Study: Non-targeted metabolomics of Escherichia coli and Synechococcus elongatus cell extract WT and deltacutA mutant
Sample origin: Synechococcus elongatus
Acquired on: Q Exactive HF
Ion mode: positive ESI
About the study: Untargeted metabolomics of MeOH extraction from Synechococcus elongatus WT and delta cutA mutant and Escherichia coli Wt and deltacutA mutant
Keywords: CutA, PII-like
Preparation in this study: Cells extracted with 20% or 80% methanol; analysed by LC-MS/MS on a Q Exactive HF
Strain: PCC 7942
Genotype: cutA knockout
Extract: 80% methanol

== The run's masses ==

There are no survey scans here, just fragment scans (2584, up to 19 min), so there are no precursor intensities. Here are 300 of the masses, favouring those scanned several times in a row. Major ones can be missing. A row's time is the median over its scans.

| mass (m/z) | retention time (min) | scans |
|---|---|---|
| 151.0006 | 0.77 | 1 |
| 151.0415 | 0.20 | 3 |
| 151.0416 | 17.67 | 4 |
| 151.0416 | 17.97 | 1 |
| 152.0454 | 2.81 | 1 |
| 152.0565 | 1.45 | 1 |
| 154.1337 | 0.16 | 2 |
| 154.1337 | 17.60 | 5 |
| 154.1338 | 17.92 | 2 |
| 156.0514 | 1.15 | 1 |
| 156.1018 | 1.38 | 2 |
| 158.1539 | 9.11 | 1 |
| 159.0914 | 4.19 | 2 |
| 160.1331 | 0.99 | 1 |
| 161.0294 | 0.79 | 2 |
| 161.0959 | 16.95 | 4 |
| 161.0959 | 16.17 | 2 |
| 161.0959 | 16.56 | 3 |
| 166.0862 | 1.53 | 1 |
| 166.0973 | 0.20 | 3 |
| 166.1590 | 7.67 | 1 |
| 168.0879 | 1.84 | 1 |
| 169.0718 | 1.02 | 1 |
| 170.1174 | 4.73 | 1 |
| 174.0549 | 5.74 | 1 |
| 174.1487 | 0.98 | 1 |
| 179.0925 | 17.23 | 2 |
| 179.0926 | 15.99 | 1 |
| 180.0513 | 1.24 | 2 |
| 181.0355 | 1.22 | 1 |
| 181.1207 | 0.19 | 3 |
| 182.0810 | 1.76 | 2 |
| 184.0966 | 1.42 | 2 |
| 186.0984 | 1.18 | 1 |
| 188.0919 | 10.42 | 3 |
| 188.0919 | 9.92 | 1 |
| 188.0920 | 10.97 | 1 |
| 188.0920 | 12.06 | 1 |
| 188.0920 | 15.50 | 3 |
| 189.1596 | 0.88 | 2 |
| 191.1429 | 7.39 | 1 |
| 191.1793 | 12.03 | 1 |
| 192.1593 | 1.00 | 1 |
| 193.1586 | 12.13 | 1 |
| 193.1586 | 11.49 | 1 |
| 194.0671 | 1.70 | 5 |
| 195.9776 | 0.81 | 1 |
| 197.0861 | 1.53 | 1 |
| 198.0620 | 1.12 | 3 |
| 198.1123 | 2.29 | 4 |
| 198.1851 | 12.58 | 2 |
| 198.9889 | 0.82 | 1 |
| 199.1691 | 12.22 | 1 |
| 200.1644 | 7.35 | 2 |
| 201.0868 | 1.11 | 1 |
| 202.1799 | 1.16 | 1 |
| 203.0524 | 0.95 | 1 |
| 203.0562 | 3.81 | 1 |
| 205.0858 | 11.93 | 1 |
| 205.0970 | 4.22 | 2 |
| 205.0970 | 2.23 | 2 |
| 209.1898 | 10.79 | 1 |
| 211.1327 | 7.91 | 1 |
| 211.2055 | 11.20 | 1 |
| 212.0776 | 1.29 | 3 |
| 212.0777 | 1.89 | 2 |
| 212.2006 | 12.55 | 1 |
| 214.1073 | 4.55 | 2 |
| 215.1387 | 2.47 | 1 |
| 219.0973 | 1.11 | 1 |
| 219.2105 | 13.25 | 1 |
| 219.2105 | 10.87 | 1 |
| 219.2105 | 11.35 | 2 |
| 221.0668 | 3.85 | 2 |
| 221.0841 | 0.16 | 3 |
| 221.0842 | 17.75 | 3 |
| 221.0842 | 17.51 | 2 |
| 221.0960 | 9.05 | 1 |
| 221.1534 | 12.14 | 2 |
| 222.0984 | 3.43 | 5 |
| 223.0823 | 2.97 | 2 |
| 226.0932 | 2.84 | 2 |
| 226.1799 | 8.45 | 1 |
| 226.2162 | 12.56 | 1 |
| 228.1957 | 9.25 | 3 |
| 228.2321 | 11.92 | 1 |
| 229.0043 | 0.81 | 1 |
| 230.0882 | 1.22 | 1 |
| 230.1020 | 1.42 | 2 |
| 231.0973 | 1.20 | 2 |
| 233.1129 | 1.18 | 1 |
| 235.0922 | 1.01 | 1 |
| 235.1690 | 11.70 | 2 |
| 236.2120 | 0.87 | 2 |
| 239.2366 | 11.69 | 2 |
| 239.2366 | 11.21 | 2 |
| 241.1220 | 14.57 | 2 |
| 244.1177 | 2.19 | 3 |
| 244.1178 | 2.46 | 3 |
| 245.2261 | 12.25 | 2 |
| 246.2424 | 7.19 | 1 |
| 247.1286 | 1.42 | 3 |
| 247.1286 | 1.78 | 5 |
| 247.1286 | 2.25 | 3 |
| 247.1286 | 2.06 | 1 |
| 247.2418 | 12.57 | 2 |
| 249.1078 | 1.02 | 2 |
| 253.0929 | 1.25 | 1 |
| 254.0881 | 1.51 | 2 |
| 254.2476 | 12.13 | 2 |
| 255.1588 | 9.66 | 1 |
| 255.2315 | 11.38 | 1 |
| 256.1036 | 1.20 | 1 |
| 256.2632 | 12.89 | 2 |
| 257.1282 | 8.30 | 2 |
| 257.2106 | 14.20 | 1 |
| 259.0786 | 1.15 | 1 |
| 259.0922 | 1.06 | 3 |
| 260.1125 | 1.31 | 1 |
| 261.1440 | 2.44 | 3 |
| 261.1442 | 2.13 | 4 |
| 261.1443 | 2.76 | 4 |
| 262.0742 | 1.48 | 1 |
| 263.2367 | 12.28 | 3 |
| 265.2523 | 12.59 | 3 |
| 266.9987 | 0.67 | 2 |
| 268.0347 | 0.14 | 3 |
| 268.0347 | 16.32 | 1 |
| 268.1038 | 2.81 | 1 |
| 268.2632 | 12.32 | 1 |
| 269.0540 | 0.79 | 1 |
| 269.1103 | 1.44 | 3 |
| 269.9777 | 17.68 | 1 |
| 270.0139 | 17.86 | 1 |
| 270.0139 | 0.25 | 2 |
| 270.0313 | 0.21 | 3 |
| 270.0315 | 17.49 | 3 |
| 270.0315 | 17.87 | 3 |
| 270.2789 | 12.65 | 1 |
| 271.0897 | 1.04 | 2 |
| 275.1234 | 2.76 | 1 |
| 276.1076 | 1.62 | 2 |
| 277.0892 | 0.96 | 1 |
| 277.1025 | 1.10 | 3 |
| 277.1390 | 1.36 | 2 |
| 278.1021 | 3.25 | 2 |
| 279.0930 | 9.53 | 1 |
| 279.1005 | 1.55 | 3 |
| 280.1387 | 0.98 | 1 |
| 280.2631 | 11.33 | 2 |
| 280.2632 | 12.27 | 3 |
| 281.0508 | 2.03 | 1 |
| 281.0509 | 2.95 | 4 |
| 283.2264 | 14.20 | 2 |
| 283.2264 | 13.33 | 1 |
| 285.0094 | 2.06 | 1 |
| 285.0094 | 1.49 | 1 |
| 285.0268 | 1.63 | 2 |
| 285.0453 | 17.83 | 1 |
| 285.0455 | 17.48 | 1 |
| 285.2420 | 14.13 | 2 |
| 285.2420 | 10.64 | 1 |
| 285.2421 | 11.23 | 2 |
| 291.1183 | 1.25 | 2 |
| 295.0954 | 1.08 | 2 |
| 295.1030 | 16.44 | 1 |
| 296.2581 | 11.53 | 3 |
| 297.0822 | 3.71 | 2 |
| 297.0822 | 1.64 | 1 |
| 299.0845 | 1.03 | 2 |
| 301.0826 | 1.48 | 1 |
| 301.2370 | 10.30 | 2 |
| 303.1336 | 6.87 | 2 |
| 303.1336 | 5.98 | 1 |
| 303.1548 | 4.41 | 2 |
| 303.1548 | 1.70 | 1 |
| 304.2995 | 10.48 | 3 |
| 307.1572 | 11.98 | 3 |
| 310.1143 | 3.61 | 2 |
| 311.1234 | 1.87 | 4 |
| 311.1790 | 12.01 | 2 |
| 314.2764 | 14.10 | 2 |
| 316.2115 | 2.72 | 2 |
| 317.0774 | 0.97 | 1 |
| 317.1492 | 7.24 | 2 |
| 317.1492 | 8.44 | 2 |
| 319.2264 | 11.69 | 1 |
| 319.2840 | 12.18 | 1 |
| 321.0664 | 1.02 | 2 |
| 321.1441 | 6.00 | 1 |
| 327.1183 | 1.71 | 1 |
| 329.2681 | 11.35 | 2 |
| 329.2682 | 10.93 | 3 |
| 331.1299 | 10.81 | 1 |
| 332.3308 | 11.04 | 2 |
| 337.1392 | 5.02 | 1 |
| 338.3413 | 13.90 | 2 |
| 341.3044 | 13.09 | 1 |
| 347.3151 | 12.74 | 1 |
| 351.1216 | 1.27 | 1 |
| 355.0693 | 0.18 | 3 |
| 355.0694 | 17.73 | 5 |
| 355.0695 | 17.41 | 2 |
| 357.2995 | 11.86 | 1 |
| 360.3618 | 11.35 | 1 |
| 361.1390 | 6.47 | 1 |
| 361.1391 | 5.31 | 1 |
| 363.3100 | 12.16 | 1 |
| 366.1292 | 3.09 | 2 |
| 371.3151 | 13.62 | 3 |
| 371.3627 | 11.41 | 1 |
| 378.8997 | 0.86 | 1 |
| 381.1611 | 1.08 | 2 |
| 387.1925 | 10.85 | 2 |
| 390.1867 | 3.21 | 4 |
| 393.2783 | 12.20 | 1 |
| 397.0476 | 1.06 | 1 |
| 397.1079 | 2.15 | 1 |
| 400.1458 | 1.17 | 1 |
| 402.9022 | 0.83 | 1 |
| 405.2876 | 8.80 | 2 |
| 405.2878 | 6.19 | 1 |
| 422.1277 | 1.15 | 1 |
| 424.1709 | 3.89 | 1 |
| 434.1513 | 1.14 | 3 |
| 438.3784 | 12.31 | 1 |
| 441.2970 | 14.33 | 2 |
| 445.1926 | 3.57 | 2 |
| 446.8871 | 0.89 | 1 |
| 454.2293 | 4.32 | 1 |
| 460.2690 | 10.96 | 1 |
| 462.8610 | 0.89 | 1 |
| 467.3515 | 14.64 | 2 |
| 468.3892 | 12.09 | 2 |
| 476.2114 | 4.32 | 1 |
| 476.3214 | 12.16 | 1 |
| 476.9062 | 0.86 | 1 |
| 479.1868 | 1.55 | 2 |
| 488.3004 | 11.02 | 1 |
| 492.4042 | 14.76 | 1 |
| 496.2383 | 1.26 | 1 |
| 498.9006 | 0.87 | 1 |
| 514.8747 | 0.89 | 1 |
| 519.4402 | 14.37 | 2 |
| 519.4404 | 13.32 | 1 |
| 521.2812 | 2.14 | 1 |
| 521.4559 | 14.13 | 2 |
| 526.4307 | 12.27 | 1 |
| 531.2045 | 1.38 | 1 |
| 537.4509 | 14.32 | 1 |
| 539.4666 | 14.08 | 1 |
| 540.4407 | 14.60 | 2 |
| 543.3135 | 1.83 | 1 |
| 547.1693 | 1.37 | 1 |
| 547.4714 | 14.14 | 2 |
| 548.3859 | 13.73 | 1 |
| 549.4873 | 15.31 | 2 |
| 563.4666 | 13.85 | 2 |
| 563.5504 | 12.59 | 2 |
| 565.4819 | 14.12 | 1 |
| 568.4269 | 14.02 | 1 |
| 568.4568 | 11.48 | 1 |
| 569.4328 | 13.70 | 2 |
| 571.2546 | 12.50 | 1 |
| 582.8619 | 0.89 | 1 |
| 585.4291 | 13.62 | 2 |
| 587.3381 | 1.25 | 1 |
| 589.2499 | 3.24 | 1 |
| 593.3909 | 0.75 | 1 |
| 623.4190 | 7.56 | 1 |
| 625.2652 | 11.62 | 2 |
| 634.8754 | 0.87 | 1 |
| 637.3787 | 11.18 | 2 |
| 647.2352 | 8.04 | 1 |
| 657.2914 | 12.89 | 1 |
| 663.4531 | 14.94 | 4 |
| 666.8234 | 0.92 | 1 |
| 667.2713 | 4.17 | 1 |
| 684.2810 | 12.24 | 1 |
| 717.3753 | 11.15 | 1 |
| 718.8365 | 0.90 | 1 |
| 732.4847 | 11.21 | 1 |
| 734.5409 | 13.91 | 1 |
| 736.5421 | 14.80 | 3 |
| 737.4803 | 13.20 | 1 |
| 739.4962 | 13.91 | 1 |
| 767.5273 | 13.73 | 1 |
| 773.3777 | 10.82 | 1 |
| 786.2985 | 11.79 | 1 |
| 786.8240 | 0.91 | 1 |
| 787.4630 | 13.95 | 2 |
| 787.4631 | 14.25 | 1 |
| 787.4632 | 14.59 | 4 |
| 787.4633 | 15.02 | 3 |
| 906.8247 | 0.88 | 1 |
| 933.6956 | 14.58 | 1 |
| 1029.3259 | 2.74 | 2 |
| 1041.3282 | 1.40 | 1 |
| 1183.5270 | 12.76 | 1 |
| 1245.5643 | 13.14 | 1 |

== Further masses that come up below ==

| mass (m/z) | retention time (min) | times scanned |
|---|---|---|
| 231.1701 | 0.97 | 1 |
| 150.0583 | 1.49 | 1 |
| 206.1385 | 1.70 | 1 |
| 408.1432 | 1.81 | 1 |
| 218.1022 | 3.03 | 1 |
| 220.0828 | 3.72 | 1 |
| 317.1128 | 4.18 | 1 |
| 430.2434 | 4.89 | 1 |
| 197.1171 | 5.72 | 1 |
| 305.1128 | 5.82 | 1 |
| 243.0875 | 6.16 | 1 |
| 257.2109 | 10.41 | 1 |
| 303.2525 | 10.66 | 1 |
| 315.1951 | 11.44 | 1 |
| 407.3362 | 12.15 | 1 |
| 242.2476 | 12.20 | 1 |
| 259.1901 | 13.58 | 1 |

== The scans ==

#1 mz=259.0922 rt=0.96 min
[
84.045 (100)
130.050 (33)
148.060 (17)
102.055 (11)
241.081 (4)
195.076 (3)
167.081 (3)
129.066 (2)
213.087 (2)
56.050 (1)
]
Losses from the precursor: C5H7NO3 to 130.050. Tentatively Glu-glu, NC(CCC(=O)O)C(=O)NC(CCC(=O)O)C(=O)O or a related isomer (C10H16N2O7, [M+H-H2O]+). Estimated probability 0.54. Likely class: Carboxylic acids and derivatives.

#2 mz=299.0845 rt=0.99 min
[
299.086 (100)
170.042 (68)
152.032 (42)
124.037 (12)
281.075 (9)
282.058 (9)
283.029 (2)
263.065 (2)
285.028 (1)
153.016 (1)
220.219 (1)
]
Losses from the precursor: NH3 to 282.058, H2O to 281.075, C5H7NO3 to 170.042. Tentatively .gamma.-Glutamyl-L-glutamic Acid, NC(CCC(=O)NC(CCC(=O)O)C(=O)O)C(=O)O (C10H16N2O7, [M+Na]+). Estimated probability 0.68. Likely class: Carboxylic acids and derivatives.
Chance of each structure for C10H16N2O7 [M+Na]+: .gamma.-Glutamyl-L-glutamic Acid, NC(CCC(=O)NC(CCC(=O)O)C(=O)O)C(=O)O 0.68 | Glu-glu, NC(CCC(=O)O)C(=O)NC(CCC(=O)O)C(=O)O 0.23 | not listed 0.09

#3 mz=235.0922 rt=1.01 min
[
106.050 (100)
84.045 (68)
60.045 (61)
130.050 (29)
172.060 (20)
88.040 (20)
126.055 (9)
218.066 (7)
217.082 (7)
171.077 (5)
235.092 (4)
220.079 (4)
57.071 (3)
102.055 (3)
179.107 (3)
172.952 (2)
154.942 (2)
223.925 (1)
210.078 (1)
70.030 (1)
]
Losses from the precursor: C5H7NO3 to 106.050. [M+H]+ of C8H14N2O6, probably NC(CCC(=O)NC(CO)C(=O)O)C(=O)O. Estimated probability 0.77. Likely class: Carboxylic acids and derivatives.
Chance of each structure for C8H14N2O6 [M+H]+: NC(CCC(=O)NC(CO)C(=O)O)C(=O)O 0.77 | not listed 0.23

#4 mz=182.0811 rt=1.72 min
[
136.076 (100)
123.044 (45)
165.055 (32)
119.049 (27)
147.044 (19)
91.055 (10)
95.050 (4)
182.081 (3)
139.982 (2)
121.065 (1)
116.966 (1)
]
Putatively Tyrosine (C9H11NO3, [M+H]+): NC(Cc1ccc(O)cc1)C(=O)O No standard was run, so an isomer is possible.

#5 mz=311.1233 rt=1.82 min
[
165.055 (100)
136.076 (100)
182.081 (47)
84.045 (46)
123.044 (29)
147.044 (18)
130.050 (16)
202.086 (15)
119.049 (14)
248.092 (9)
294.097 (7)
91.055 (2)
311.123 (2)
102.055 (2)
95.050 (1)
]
Putatively Glutamyltyrosine (C14H18N2O6, [M+H]+): NC(CCC(=O)NC(Cc1ccc(O)cc1)C(=O)O)C(=O)O No standard was run, so an isomer is possible. Belongs to Organic acids and derivatives > Carboxylic acids and derivatives.

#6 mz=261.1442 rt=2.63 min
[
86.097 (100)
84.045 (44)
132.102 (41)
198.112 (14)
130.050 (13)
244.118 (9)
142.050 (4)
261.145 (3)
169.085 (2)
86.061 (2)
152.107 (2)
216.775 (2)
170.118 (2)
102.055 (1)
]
Putatively gamma-Glutamylleucine (C11H20N2O5, [M+H]+): CC(C)CC(N=C(O)CCC(N)C(=O)O)C(=O)O No standard was run, so an isomer is possible.

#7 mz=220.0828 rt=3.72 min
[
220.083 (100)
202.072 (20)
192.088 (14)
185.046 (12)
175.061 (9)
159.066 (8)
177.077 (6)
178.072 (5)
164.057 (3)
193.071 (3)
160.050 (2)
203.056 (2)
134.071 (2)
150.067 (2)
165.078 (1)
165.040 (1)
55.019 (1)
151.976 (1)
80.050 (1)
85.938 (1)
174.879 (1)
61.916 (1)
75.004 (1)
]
Level 2: C9H9N5O2 | [M+H]+ | CCC(=O)c1cnc2[nH]c(N)nc(=O)c2n1

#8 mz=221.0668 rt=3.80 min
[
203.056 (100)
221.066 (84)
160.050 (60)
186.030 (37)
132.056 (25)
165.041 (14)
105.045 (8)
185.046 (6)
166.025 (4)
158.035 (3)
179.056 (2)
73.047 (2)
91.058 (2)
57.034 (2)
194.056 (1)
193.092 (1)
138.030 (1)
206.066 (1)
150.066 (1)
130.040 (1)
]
C9H8N4O3, seen as [M+H]+. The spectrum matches 6-propionylpteridine-2,4(1H,3H)-dione, CCC(=O)c1cnc2[nH]c(=O)[nH]c(=O)c2n1 (MSI level 2).

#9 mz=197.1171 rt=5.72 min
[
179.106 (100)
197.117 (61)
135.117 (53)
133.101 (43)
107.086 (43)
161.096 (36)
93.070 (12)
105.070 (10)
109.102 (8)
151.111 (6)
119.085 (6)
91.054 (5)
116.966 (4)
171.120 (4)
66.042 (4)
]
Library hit: Loliolide; C11H16O3; [M+H]+; C12=CC(=O)OC1(C)CC(O)CC2(C)C. Belongs to Organoheterocyclic compounds > Benzofurans.

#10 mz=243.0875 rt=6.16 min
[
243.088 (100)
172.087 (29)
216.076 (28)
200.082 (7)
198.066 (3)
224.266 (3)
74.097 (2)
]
lumichrome, Cc1cc2nc3[nH]c(=O)[nH]c(=O)c3nc2cc1C; C12H10N4O2, [M+H]+. No standard was run. Estimated probability 0.94. Likely class: Pteridines and derivatives.
Chance of each structure for C12H10N4O2 [M+H]+: lumichrome, Cc1cc2nc3[nH]c(=O)[nH]c(=O)c3nc2cc1C 0.94 | not listed 0.06

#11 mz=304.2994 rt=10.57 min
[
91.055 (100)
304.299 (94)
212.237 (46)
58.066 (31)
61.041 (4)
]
Benzododecinium, CCCCCCCCCCCC[N+](C)(C)Cc1ccccc1 or a close isomer (C21H38N, [M]+). Estimated probability 0.97. Likely class: Benzene and substituted derivatives.

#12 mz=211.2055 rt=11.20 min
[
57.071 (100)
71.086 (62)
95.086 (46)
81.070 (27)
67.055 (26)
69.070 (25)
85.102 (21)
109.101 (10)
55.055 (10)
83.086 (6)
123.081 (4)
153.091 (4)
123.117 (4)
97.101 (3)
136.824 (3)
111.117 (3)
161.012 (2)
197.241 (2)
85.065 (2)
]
Tentatively Myristic acid, CCCCCCCCCCCCCC(=O)O or a related isomer (C14H28O2, [M+H-H2O]+). Estimated probability 0.67. Likely class: Fatty Acyls.

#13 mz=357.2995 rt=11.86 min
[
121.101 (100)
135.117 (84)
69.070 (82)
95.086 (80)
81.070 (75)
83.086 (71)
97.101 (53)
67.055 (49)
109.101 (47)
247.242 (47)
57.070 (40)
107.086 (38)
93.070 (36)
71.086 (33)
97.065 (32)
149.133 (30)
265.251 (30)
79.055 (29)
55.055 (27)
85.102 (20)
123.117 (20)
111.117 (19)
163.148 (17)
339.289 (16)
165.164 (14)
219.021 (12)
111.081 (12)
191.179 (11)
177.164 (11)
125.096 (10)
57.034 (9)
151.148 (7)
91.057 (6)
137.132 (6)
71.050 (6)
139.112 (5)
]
[M+H]+ of MG 18:1, C21H40O4. Estimated probability 0.98.

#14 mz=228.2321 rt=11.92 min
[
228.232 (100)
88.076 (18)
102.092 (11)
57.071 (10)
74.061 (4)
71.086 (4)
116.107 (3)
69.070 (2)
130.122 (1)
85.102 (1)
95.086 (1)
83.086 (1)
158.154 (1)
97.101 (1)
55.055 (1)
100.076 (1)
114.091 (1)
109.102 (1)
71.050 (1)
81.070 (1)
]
Tetradecanamide, CCCCCCCCCCCCCC(N)=O or a close isomer (C14H29NO, [M+H]+). Estimated probability 0.93. Likely class: Fatty Acyls.

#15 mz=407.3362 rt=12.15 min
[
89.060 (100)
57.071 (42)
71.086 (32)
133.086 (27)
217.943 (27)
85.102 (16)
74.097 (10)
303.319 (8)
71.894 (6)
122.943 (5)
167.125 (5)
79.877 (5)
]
[M+H]+ of C22H46O6; probably Laureth-5, CCCCCCCCCCCCOCCOCCOCCOCCOCCO or a near isomer. Estimated probability 0.86. Likely class: Organooxygen compounds.

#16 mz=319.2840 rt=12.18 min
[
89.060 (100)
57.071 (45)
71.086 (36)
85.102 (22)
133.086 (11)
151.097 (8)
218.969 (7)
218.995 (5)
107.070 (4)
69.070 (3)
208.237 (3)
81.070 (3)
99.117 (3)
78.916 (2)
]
[M+H]+, C18H38O4, CCCCCCCCCCCCOCCOCCOCCO, Triethylene Glycol Monododecyl Ether [level 2] The spectrum does not place double bonds or branches.

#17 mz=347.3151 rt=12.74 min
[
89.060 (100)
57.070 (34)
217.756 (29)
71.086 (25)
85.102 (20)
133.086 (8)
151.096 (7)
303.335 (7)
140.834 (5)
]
Tentatively 2-[2-(2-tetradecoxyethoxy)ethoxy]ethanol, CCCCCCCCCCCCCCOCCOCCOCCO or a related isomer (C20H42O4, [M+H]+). Estimated probability 0.70. Likely class: Organooxygen compounds.

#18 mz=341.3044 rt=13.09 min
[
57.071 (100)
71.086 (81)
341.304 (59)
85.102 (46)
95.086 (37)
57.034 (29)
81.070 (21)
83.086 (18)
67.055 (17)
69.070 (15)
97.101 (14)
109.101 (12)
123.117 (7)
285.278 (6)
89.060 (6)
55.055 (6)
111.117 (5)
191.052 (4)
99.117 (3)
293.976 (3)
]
Tentatively the lipid MG 18:0 (C21H42O4, [M+H-H2O]+). Estimated probability 0.54.

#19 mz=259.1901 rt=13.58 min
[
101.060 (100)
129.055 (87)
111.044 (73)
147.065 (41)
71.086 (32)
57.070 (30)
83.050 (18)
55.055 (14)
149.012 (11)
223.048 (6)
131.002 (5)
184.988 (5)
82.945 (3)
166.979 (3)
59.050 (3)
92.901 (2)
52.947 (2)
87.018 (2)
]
[M+H]+ of C14H26O4; probably Mono(2-ethylhexyl) adipate, CCCCC(CC)COC(=O)CCCCC(=O)O or a near isomer. Estimated probability 0.83. Likely class: Fatty Acyls.
Chance of each structure for C14H26O4 [M+H]+: Mono(2-ethylhexyl) adipate, CCCCC(CC)COC(=O)CCCCC(=O)O 0.40 | Diisobutyl adipate, CC(C)COC(=O)CCCCC(=O)OCC(C)C 0.04 | not listed 0.56

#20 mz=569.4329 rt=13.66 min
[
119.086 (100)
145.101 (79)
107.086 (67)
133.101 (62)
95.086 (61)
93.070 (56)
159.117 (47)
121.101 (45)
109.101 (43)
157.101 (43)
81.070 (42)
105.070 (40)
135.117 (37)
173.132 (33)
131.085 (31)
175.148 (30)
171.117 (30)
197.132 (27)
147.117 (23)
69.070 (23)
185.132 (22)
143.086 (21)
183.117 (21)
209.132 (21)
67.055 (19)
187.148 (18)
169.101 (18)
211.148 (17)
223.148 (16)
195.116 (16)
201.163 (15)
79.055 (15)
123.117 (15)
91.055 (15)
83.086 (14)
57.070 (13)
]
[M+H]+ of C40H56O2. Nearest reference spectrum Zeaxanthin, CC(C=CC=C(C)C=CC1=C(C)CC(O)CC1(C)C)=CC=CC=C(C)C=CC=C(C)C=CC1=C(C)CC(O)CC1(C)C; the fit is partial, so an isomer is as likely. Belongs to Prenol lipids.

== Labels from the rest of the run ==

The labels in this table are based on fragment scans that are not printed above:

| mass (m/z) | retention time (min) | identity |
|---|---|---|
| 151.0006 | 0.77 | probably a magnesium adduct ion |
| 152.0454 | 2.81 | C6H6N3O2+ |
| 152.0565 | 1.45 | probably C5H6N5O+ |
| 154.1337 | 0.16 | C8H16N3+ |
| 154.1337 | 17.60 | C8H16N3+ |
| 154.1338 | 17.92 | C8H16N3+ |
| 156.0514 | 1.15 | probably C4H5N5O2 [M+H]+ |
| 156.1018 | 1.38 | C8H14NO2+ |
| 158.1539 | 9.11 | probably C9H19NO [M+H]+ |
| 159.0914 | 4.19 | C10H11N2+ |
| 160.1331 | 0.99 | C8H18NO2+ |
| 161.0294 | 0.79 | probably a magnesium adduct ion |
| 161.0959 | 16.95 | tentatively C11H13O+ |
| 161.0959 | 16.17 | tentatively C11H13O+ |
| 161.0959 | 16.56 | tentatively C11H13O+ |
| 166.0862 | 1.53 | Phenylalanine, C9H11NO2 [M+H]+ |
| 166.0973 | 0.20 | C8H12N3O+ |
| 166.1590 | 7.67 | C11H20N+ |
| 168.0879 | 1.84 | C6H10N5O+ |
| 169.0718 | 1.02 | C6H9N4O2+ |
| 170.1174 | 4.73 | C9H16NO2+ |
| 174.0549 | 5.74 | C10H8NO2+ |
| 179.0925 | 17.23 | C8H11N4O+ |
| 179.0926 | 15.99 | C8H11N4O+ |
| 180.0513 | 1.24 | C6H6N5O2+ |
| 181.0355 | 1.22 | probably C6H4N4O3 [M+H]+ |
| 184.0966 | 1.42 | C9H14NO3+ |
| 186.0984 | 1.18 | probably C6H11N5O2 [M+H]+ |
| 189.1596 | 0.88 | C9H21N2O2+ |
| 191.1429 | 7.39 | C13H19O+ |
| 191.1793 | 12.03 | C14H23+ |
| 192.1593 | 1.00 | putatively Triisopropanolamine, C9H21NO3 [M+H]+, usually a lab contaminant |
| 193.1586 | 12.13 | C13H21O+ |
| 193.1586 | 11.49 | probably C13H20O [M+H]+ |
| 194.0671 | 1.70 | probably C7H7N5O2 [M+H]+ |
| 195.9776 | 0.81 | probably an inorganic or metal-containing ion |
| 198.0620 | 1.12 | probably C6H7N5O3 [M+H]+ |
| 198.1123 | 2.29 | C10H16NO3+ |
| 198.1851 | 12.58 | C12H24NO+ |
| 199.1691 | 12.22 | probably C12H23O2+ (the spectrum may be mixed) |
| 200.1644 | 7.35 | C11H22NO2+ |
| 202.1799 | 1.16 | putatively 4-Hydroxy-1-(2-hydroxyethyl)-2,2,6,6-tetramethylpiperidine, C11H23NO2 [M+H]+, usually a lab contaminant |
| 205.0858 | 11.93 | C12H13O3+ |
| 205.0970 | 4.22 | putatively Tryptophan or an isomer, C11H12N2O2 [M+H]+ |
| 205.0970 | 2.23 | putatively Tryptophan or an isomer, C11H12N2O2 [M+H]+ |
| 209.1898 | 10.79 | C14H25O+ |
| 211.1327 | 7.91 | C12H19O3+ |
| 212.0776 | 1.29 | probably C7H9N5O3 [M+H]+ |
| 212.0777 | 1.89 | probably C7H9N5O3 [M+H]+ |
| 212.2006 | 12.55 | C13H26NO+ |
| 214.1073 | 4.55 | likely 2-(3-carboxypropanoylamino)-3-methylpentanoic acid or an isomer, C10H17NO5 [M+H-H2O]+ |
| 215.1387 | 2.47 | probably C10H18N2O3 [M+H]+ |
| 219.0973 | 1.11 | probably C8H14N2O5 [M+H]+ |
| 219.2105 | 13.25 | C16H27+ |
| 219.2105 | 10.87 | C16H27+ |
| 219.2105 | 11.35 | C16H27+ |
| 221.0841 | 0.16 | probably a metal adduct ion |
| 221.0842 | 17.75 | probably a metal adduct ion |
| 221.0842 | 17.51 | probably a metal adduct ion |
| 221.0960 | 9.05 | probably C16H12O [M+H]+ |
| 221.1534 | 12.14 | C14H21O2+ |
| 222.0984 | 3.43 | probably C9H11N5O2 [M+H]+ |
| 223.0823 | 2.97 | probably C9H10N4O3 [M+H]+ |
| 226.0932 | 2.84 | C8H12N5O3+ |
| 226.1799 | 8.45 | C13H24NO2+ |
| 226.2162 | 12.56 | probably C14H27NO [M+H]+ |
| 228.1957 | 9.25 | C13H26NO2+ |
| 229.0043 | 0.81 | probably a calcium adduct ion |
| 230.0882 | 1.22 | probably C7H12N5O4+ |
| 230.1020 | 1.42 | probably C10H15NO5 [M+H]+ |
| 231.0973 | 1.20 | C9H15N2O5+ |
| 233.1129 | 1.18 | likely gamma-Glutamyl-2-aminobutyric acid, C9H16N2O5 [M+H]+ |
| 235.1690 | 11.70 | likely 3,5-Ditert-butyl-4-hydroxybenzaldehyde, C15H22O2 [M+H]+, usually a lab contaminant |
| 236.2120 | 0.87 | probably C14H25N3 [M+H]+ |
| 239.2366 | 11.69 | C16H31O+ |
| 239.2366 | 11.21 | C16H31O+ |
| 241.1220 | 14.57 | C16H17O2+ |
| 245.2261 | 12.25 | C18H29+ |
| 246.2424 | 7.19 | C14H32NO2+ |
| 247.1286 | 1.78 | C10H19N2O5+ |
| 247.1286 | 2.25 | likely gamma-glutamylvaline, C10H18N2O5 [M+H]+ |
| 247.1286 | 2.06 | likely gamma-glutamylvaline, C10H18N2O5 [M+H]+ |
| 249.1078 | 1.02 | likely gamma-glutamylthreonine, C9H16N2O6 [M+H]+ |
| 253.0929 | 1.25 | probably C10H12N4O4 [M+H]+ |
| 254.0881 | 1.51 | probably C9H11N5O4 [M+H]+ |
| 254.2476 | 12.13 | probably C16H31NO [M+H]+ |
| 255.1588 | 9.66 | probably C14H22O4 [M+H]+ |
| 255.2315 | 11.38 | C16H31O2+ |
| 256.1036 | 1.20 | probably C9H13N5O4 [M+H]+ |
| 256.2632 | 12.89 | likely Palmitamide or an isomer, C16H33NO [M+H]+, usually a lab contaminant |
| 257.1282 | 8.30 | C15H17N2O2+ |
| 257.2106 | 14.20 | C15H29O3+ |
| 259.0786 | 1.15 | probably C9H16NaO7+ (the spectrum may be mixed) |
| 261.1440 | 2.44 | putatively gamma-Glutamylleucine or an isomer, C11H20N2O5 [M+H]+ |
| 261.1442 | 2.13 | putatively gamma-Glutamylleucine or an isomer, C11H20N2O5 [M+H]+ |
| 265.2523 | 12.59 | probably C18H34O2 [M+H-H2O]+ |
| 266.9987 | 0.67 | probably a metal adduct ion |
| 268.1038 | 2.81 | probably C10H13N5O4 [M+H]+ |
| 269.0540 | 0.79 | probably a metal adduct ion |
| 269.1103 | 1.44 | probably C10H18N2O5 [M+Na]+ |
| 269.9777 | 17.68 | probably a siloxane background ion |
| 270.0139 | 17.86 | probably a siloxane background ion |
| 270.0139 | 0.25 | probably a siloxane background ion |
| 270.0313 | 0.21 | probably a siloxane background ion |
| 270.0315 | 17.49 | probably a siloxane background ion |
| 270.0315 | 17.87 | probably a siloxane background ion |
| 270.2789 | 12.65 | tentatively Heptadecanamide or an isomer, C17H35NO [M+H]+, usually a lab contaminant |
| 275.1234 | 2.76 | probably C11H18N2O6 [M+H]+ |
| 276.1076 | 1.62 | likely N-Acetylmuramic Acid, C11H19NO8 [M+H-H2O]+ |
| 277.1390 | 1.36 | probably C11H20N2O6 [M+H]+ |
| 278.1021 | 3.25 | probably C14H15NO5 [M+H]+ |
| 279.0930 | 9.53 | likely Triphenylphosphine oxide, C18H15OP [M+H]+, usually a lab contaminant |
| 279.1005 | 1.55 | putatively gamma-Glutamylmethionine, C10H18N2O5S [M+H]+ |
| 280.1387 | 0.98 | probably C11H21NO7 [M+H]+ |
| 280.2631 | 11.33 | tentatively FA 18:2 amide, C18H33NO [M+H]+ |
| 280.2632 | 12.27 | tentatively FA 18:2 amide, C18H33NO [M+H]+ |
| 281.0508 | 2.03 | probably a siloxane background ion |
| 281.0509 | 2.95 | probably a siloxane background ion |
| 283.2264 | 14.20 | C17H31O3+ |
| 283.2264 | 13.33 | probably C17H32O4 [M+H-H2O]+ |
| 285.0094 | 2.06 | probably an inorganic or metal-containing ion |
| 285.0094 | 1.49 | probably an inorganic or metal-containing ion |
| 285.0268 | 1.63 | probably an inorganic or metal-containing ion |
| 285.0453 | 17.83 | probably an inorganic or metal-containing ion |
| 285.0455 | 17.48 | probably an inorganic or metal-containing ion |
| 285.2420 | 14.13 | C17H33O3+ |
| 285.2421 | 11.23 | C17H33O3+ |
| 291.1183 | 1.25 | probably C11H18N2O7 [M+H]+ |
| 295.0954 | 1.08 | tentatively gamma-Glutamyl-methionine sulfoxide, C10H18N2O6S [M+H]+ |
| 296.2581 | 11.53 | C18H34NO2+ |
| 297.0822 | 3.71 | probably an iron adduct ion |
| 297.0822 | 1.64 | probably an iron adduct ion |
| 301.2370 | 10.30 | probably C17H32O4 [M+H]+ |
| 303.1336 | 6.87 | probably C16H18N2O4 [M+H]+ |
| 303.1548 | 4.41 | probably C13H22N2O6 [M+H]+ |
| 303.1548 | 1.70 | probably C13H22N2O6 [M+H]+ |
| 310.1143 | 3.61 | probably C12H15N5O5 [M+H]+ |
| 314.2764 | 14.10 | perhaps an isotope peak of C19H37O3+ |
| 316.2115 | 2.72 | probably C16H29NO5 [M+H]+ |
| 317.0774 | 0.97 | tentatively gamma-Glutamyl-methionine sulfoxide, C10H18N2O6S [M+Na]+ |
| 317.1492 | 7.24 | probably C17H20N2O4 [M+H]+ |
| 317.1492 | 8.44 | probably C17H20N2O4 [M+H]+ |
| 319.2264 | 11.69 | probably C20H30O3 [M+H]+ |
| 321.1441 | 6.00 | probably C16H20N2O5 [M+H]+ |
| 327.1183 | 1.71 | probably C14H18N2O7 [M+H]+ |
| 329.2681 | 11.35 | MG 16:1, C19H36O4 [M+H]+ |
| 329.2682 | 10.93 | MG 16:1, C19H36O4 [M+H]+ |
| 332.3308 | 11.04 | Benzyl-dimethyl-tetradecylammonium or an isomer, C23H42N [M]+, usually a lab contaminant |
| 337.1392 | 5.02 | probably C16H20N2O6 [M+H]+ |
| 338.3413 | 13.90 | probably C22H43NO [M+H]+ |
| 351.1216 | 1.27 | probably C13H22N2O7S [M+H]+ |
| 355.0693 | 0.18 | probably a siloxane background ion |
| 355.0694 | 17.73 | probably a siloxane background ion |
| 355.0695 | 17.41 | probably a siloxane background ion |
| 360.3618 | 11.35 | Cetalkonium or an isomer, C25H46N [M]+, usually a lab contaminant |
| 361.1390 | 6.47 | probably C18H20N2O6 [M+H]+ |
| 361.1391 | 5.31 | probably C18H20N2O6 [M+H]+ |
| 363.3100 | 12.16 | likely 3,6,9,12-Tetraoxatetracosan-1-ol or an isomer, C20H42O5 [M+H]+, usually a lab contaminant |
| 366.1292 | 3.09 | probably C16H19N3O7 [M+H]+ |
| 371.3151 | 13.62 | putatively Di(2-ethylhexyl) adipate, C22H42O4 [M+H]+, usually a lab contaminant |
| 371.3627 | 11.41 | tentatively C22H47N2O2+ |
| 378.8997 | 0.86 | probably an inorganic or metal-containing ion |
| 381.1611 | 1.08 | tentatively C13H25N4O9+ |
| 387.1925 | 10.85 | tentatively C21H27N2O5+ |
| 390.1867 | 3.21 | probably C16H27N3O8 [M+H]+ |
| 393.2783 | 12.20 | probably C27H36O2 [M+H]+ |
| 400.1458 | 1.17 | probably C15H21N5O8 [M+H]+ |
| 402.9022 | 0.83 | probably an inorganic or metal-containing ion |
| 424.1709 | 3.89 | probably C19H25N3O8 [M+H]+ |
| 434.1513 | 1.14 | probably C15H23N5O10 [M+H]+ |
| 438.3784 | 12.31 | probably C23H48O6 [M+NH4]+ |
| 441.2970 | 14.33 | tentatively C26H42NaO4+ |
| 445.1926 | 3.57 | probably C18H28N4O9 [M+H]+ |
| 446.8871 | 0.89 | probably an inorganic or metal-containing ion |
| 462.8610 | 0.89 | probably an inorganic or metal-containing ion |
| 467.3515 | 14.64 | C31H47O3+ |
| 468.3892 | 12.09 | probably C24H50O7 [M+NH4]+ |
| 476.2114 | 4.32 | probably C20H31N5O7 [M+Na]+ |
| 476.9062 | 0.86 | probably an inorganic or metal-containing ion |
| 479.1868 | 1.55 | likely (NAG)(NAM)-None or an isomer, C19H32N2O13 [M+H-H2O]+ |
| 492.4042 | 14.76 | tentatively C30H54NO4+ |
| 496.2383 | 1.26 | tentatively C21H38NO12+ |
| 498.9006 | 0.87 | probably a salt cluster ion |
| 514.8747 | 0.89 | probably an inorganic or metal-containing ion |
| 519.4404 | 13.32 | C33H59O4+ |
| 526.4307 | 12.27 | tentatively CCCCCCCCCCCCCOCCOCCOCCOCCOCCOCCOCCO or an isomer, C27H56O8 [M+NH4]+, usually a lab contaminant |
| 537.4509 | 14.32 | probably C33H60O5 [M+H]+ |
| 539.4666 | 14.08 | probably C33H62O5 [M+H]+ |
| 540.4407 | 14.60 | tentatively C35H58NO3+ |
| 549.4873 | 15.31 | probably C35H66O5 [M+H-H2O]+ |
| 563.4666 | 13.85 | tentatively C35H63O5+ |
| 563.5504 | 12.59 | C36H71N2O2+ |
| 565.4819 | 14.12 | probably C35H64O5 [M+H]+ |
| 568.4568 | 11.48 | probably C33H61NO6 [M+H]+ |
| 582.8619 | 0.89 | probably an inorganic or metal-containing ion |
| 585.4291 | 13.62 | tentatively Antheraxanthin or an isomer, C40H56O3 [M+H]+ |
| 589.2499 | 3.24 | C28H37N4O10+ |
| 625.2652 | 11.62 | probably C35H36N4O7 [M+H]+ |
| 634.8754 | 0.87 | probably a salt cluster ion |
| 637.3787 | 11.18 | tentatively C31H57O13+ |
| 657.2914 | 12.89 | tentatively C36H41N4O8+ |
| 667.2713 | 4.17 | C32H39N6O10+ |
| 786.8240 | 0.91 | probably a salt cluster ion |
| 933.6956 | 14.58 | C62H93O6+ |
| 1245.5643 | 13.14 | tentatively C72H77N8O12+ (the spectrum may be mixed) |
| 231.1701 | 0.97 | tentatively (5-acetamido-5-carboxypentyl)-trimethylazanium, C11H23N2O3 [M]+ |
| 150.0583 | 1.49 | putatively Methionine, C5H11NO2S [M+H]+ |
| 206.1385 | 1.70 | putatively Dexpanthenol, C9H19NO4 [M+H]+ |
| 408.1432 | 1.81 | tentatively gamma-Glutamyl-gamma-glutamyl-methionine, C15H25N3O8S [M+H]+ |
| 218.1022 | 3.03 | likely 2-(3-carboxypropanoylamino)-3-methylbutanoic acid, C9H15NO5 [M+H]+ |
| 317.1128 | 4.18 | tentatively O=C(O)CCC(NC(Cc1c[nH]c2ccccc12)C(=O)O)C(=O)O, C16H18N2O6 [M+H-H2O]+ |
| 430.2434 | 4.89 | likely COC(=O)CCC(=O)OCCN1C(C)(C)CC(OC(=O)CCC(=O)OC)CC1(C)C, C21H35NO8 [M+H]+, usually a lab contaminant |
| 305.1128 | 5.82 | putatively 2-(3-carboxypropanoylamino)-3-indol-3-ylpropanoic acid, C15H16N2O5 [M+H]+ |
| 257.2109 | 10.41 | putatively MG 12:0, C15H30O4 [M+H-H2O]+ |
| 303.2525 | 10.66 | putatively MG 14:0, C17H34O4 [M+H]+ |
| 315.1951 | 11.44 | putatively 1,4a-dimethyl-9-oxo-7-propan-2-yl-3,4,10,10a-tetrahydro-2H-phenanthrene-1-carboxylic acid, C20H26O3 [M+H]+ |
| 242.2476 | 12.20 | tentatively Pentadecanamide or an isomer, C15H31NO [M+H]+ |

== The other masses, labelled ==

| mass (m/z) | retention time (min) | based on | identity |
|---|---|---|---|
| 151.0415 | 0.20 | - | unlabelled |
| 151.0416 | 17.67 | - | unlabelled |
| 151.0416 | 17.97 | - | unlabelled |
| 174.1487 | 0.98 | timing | probably [M+H-H2O]+ of the molecule that gives 192.1593 (putatively Triisopropanolamine), usually a lab contaminant |
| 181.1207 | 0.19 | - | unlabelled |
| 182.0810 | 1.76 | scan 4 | putatively Tyrosine, C9H11NO3 [M+H]+ |
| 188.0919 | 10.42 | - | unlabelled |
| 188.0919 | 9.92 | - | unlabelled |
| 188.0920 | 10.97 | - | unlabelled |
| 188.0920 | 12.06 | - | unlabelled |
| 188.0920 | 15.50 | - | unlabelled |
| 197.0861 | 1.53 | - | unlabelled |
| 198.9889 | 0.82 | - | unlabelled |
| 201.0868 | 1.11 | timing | probably [M+H-H2O]+ of the molecule that gives 219.0973 (C8H14N2O5) |
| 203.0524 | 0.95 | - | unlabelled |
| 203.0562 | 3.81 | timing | probably [M+H-H2O]+ of the molecule that gives 221.0668 (putatively 6-propionylpteridine-2,4(1H,3H)-dione) |
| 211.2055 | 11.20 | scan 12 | tentatively Myristic acid or an isomer, C14H28O2 [M+H-H2O]+ |
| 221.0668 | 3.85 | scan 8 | putatively 6-propionylpteridine-2,4(1H,3H)-dione, C9H8N4O3 [M+H]+ |
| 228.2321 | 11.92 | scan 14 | Tetradecanamide or an isomer, C14H29NO [M+H]+, usually a lab contaminant |
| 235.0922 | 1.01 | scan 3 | likely NC(CCC(=O)NC(CO)C(=O)O)C(=O)O, C8H14N2O6 [M+H]+ |
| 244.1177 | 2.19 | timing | probably [M+H-NH3]+ of the molecule that gives 261.1442 (putatively gamma-Glutamylleucine or an isomer) |
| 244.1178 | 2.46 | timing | probably [M+H-NH3]+ of the molecule that gives 261.1440 (putatively gamma-Glutamylleucine or an isomer) |
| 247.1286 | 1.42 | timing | probably [M+NH4]+ of the molecule that gives 230.1020 (C10H15NO5) |
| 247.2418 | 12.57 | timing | probably [M+H-2H2O]+ of the molecule that gives 265.2523 (C18H34O2) |
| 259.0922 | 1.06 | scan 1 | tentatively Glu-glu or an isomer, C10H16N2O7 [M+H-H2O]+ |
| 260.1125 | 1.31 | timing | probably [M+H-NH3]+ of the molecule that gives 277.1390 (C11H20N2O6) |
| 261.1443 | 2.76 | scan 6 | putatively gamma-Glutamylleucine or an isomer, C11H20N2O5 [M+H]+ |
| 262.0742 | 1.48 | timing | probably [M+H-NH3]+ of the molecule that gives 279.1005 (putatively gamma-Glutamylmethionine) |
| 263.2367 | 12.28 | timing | probably [M+H-NH3]+ of the molecule that gives 280.2632 (tentatively FA 18:2 amide) |
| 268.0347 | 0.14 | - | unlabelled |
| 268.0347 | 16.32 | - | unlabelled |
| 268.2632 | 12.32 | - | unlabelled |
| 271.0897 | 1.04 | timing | probably [M+Na]+ of the molecule that gives 249.1078 (likely gamma-glutamylthreonine) |
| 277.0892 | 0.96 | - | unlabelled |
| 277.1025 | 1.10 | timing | probably [M+H]+ of the molecule that gives 299.0845 (tentatively .gamma.-Glutamyl-L-glutamic Acid) |
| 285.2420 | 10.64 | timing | probably [M+H-H2O]+ of the molecule that gives 303.2525 (putatively MG 14:0) |
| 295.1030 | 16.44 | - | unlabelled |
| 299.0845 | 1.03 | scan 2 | tentatively .gamma.-Glutamyl-L-glutamic Acid, C10H16N2O7 [M+Na]+ |
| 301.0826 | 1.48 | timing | probably [M+Na]+ of the molecule that gives 279.1005 (putatively gamma-Glutamylmethionine) |
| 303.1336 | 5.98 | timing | probably [M+H-H2O]+ of the molecule that gives 321.1441 (C16H20N2O5) |
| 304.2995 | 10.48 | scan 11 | Benzododecinium or an isomer, C21H38N [M]+, usually a lab contaminant |
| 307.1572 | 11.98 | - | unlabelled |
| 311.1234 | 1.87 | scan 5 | putatively Glutamyltyrosine, C14H18N2O6 [M+H]+ |
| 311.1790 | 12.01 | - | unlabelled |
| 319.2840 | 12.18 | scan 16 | putatively Triethylene Glycol Monododecyl Ether or an isomer, C18H38O4 [M+H]+, usually a lab contaminant |
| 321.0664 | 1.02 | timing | probably [M+2Na-H]+ of the molecule that gives 299.0845 (tentatively .gamma.-Glutamyl-L-glutamic Acid) |
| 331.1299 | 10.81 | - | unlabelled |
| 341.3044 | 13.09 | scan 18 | tentatively MG 18:0, C21H42O4 [M+H-H2O]+ |
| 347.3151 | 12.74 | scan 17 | tentatively 2-[2-(2-tetradecoxyethoxy)ethoxy]ethanol or an isomer, C20H42O4 [M+H]+, usually a lab contaminant |
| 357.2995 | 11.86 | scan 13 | MG 18:1, C21H40O4 [M+H]+ |
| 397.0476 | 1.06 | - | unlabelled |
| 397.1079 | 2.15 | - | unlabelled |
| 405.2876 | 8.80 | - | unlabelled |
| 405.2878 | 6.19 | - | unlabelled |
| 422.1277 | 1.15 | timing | probably [M+Na]+ of the molecule that gives 400.1458 (C15H21N5O8) |
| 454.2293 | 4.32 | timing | probably [M+H]+ of the molecule that gives 476.2114 (C20H31N5O7) |
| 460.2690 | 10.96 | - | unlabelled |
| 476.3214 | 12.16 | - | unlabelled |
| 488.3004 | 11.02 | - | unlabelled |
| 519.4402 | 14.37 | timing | probably [M+H-H2O]+ of the molecule that gives 537.4509 (C33H60O5) |
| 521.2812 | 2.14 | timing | probably [2M+H]+ of the molecule that gives 261.1442 (putatively gamma-Glutamylleucine or an isomer) |
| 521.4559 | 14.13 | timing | probably [M+H-H2O]+ of the molecule that gives 539.4666 (C33H62O5) |
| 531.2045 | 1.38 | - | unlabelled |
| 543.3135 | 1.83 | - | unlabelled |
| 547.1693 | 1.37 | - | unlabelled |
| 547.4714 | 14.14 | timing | probably [M+H-H2O]+ of the molecule that gives 565.4819 (C35H64O5) |
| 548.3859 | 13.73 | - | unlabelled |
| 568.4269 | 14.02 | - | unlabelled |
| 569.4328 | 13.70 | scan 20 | tentatively Zeaxanthin or an isomer, C40H56O2 [M+H]+ |
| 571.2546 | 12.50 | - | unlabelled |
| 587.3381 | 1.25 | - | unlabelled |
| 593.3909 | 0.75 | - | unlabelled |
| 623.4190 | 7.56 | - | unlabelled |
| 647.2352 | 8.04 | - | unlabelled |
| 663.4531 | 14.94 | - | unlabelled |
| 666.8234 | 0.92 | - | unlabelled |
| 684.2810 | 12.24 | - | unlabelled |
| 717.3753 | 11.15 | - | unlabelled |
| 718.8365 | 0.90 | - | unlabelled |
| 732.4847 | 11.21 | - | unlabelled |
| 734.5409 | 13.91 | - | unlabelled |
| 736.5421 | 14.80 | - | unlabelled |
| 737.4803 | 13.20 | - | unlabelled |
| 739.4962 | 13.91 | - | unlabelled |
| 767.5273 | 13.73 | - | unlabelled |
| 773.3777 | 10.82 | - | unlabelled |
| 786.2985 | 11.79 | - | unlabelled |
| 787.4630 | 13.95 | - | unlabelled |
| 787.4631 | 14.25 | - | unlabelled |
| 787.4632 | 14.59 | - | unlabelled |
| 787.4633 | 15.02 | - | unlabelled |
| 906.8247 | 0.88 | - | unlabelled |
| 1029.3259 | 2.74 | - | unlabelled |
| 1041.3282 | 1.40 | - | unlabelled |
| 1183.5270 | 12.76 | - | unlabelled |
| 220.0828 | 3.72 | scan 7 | putatively CCC(=O)c1cnc2[nH]c(N)nc(=O)c2n1, C9H9N5O2 [M+H]+ |
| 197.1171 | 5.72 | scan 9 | putatively Loliolide, C11H16O3 [M+H]+ |
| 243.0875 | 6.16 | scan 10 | lumichrome, C12H10N4O2 [M+H]+ |
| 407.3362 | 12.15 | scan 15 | likely Laureth-5 or an isomer, C22H46O6 [M+H]+, usually a lab contaminant |
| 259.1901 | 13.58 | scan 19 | likely Mono(2-ethylhexyl) adipate or an isomer, C14H26O4 [M+H]+, usually a lab contaminant |

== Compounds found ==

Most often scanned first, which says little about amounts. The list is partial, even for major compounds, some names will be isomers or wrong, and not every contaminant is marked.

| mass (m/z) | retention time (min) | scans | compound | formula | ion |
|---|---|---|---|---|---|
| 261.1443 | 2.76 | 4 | putatively gamma-Glutamylleucine or an isomer | C11H20N2O5 | [M+H]+ |
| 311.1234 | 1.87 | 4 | putatively Glutamyltyrosine | C14H18N2O6 | [M+H]+ |
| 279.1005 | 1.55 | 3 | putatively gamma-Glutamylmethionine | C10H18N2O5S | [M+H]+ |
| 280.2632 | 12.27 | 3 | tentatively FA 18:2 amide | C18H33NO | [M+H]+ |
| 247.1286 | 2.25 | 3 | likely gamma-glutamylvaline | C10H18N2O5 | [M+H]+ |
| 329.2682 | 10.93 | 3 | MG 16:1 | C19H36O4 | [M+H]+ |
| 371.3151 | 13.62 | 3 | putatively Di(2-ethylhexyl) adipate, usually a lab contaminant | C22H42O4 | [M+H]+ |
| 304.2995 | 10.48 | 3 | Benzododecinium or an isomer, usually a lab contaminant | C21H38N | [M]+ |
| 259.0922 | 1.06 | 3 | tentatively Glu-glu or an isomer | C10H16N2O7 | [M+H-H2O]+ |
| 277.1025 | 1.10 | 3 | tentatively .gamma.-Glutamyl-L-glutamic Acid | C10H16N2O7 | probably [M+H]+ |
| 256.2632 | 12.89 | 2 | likely Palmitamide or an isomer, usually a lab contaminant | C16H33NO | [M+H]+ |
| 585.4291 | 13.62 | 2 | tentatively Antheraxanthin or an isomer | C40H56O3 | [M+H]+ |
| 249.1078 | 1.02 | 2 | likely gamma-glutamylthreonine | C9H16N2O6 | [M+H]+ |
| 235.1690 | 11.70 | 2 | likely 3,5-Ditert-butyl-4-hydroxybenzaldehyde, usually a lab contaminant | C15H22O2 | [M+H]+ |
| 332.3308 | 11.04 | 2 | Benzyl-dimethyl-tetradecylammonium or an isomer, usually a lab contaminant | C23H42N | [M]+ |
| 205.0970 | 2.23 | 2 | putatively Tryptophan or an isomer | C11H12N2O2 | [M+H]+ |
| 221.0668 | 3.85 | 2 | putatively 6-propionylpteridine-2,4(1H,3H)-dione | C9H8N4O3 | [M+H]+ |
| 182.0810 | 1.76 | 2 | putatively Tyrosine | C9H11NO3 | [M+H]+ |
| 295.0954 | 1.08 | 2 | tentatively gamma-Glutamyl-methionine sulfoxide | C10H18N2O6S | [M+H]+ |
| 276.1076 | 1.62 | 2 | likely N-Acetylmuramic Acid | C11H19NO8 | [M+H-H2O]+ |
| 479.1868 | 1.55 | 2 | likely (NAG)(NAM)-None or an isomer | C19H32N2O13 | [M+H-H2O]+ |
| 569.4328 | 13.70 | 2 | tentatively Zeaxanthin or an isomer | C40H56O2 | [M+H]+ |
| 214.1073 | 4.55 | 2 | likely 2-(3-carboxypropanoylamino)-3-methylpentanoic acid or an isomer | C10H17NO5 | [M+H-H2O]+ |
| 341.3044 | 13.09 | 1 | tentatively MG 18:0 | C21H42O4 | [M+H-H2O]+ |
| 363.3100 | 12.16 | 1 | likely 3,6,9,12-Tetraoxatetracosan-1-ol or an isomer, usually a lab contaminant | C20H42O5 | [M+H]+ |
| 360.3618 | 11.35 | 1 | Cetalkonium or an isomer, usually a lab contaminant | C25H46N | [M]+ |
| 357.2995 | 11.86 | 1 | MG 18:1 | C21H40O4 | [M+H]+ |
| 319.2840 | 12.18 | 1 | putatively Triethylene Glycol Monododecyl Ether or an isomer, usually a lab contaminant | C18H38O4 | [M+H]+ |
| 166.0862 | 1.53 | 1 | Phenylalanine | C9H11NO2 | [M+H]+ |
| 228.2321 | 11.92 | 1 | Tetradecanamide or an isomer, usually a lab contaminant | C14H29NO | [M+H]+ |
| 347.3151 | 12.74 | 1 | tentatively 2-[2-(2-tetradecoxyethoxy)ethoxy]ethanol or an isomer, usually a lab contaminant | C20H42O4 | [M+H]+ |
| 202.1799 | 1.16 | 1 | putatively 4-Hydroxy-1-(2-hydroxyethyl)-2,2,6,6-tetramethylpiperidine, usually a lab contaminant | C11H23NO2 | [M+H]+ |
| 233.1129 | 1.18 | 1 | likely gamma-Glutamyl-2-aminobutyric acid | C9H16N2O5 | [M+H]+ |
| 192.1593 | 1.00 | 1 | putatively Triisopropanolamine, usually a lab contaminant | C9H21NO3 | [M+H]+ |
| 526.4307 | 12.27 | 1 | tentatively CCCCCCCCCCCCCOCCOCCOCCOCCOCCOCCOCCO or an isomer, usually a lab contaminant | C27H56O8 | [M+NH4]+ |
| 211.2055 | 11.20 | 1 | tentatively Myristic acid or an isomer | C14H28O2 | [M+H-H2O]+ |
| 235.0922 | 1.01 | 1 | likely NC(CCC(=O)NC(CO)C(=O)O)C(=O)O | C8H14N2O6 | [M+H]+ |
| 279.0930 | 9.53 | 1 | likely Triphenylphosphine oxide, usually a lab contaminant | C18H15OP | [M+H]+ |
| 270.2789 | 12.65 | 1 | tentatively Heptadecanamide or an isomer, usually a lab contaminant | C17H35NO | [M+H]+ |
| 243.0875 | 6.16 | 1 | lumichrome | C12H10N4O2 | [M+H]+ |
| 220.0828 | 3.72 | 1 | putatively CCC(=O)c1cnc2[nH]c(N)nc(=O)c2n1 | C9H9N5O2 | [M+H]+ |
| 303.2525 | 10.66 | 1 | putatively MG 14:0 | C17H34O4 | [M+H]+ |
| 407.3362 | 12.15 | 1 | likely Laureth-5 or an isomer, usually a lab contaminant | C22H46O6 | [M+H]+ |
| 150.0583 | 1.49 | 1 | putatively Methionine | C5H11NO2S | [M+H]+ |
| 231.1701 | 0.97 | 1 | tentatively (5-acetamido-5-carboxypentyl)-trimethylazanium | C11H23N2O3 | [M]+ |
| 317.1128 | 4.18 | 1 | tentatively O=C(O)CCC(NC(Cc1c[nH]c2ccccc12)C(=O)O)C(=O)O | C16H18N2O6 | [M+H-H2O]+ |
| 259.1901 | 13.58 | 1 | likely Mono(2-ethylhexyl) adipate or an isomer, usually a lab contaminant | C14H26O4 | [M+H]+ |
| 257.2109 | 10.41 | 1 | putatively MG 12:0 | C15H30O4 | [M+H-H2O]+ |
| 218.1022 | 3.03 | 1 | likely 2-(3-carboxypropanoylamino)-3-methylbutanoic acid | C9H15NO5 | [M+H]+ |
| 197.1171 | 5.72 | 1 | putatively Loliolide | C11H16O3 | [M+H]+ |
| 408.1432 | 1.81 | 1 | tentatively gamma-Glutamyl-gamma-glutamyl-methionine | C15H25N3O8S | [M+H]+ |
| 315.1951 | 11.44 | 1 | putatively 1,4a-dimethyl-9-oxo-7-propan-2-yl-3,4,10,10a-tetrahydro-2H-phenanthrene-1-carboxylic acid | C20H26O3 | [M+H]+ |
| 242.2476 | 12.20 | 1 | tentatively Pentadecanamide or an isomer | C15H31NO | [M+H]+ |
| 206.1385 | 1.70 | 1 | putatively Dexpanthenol | C9H19NO4 | [M+H]+ |
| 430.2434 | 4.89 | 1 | likely COC(=O)CCC(=O)OCCN1C(C)(C)CC(OC(=O)CCC(=O)OC)CC1(C)C, usually a lab contaminant | C21H35NO8 | [M+H]+ |
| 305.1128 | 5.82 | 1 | putatively 2-(3-carboxypropanoylamino)-3-indol-3-ylpropanoic acid | C15H16N2O5 | [M+H]+ |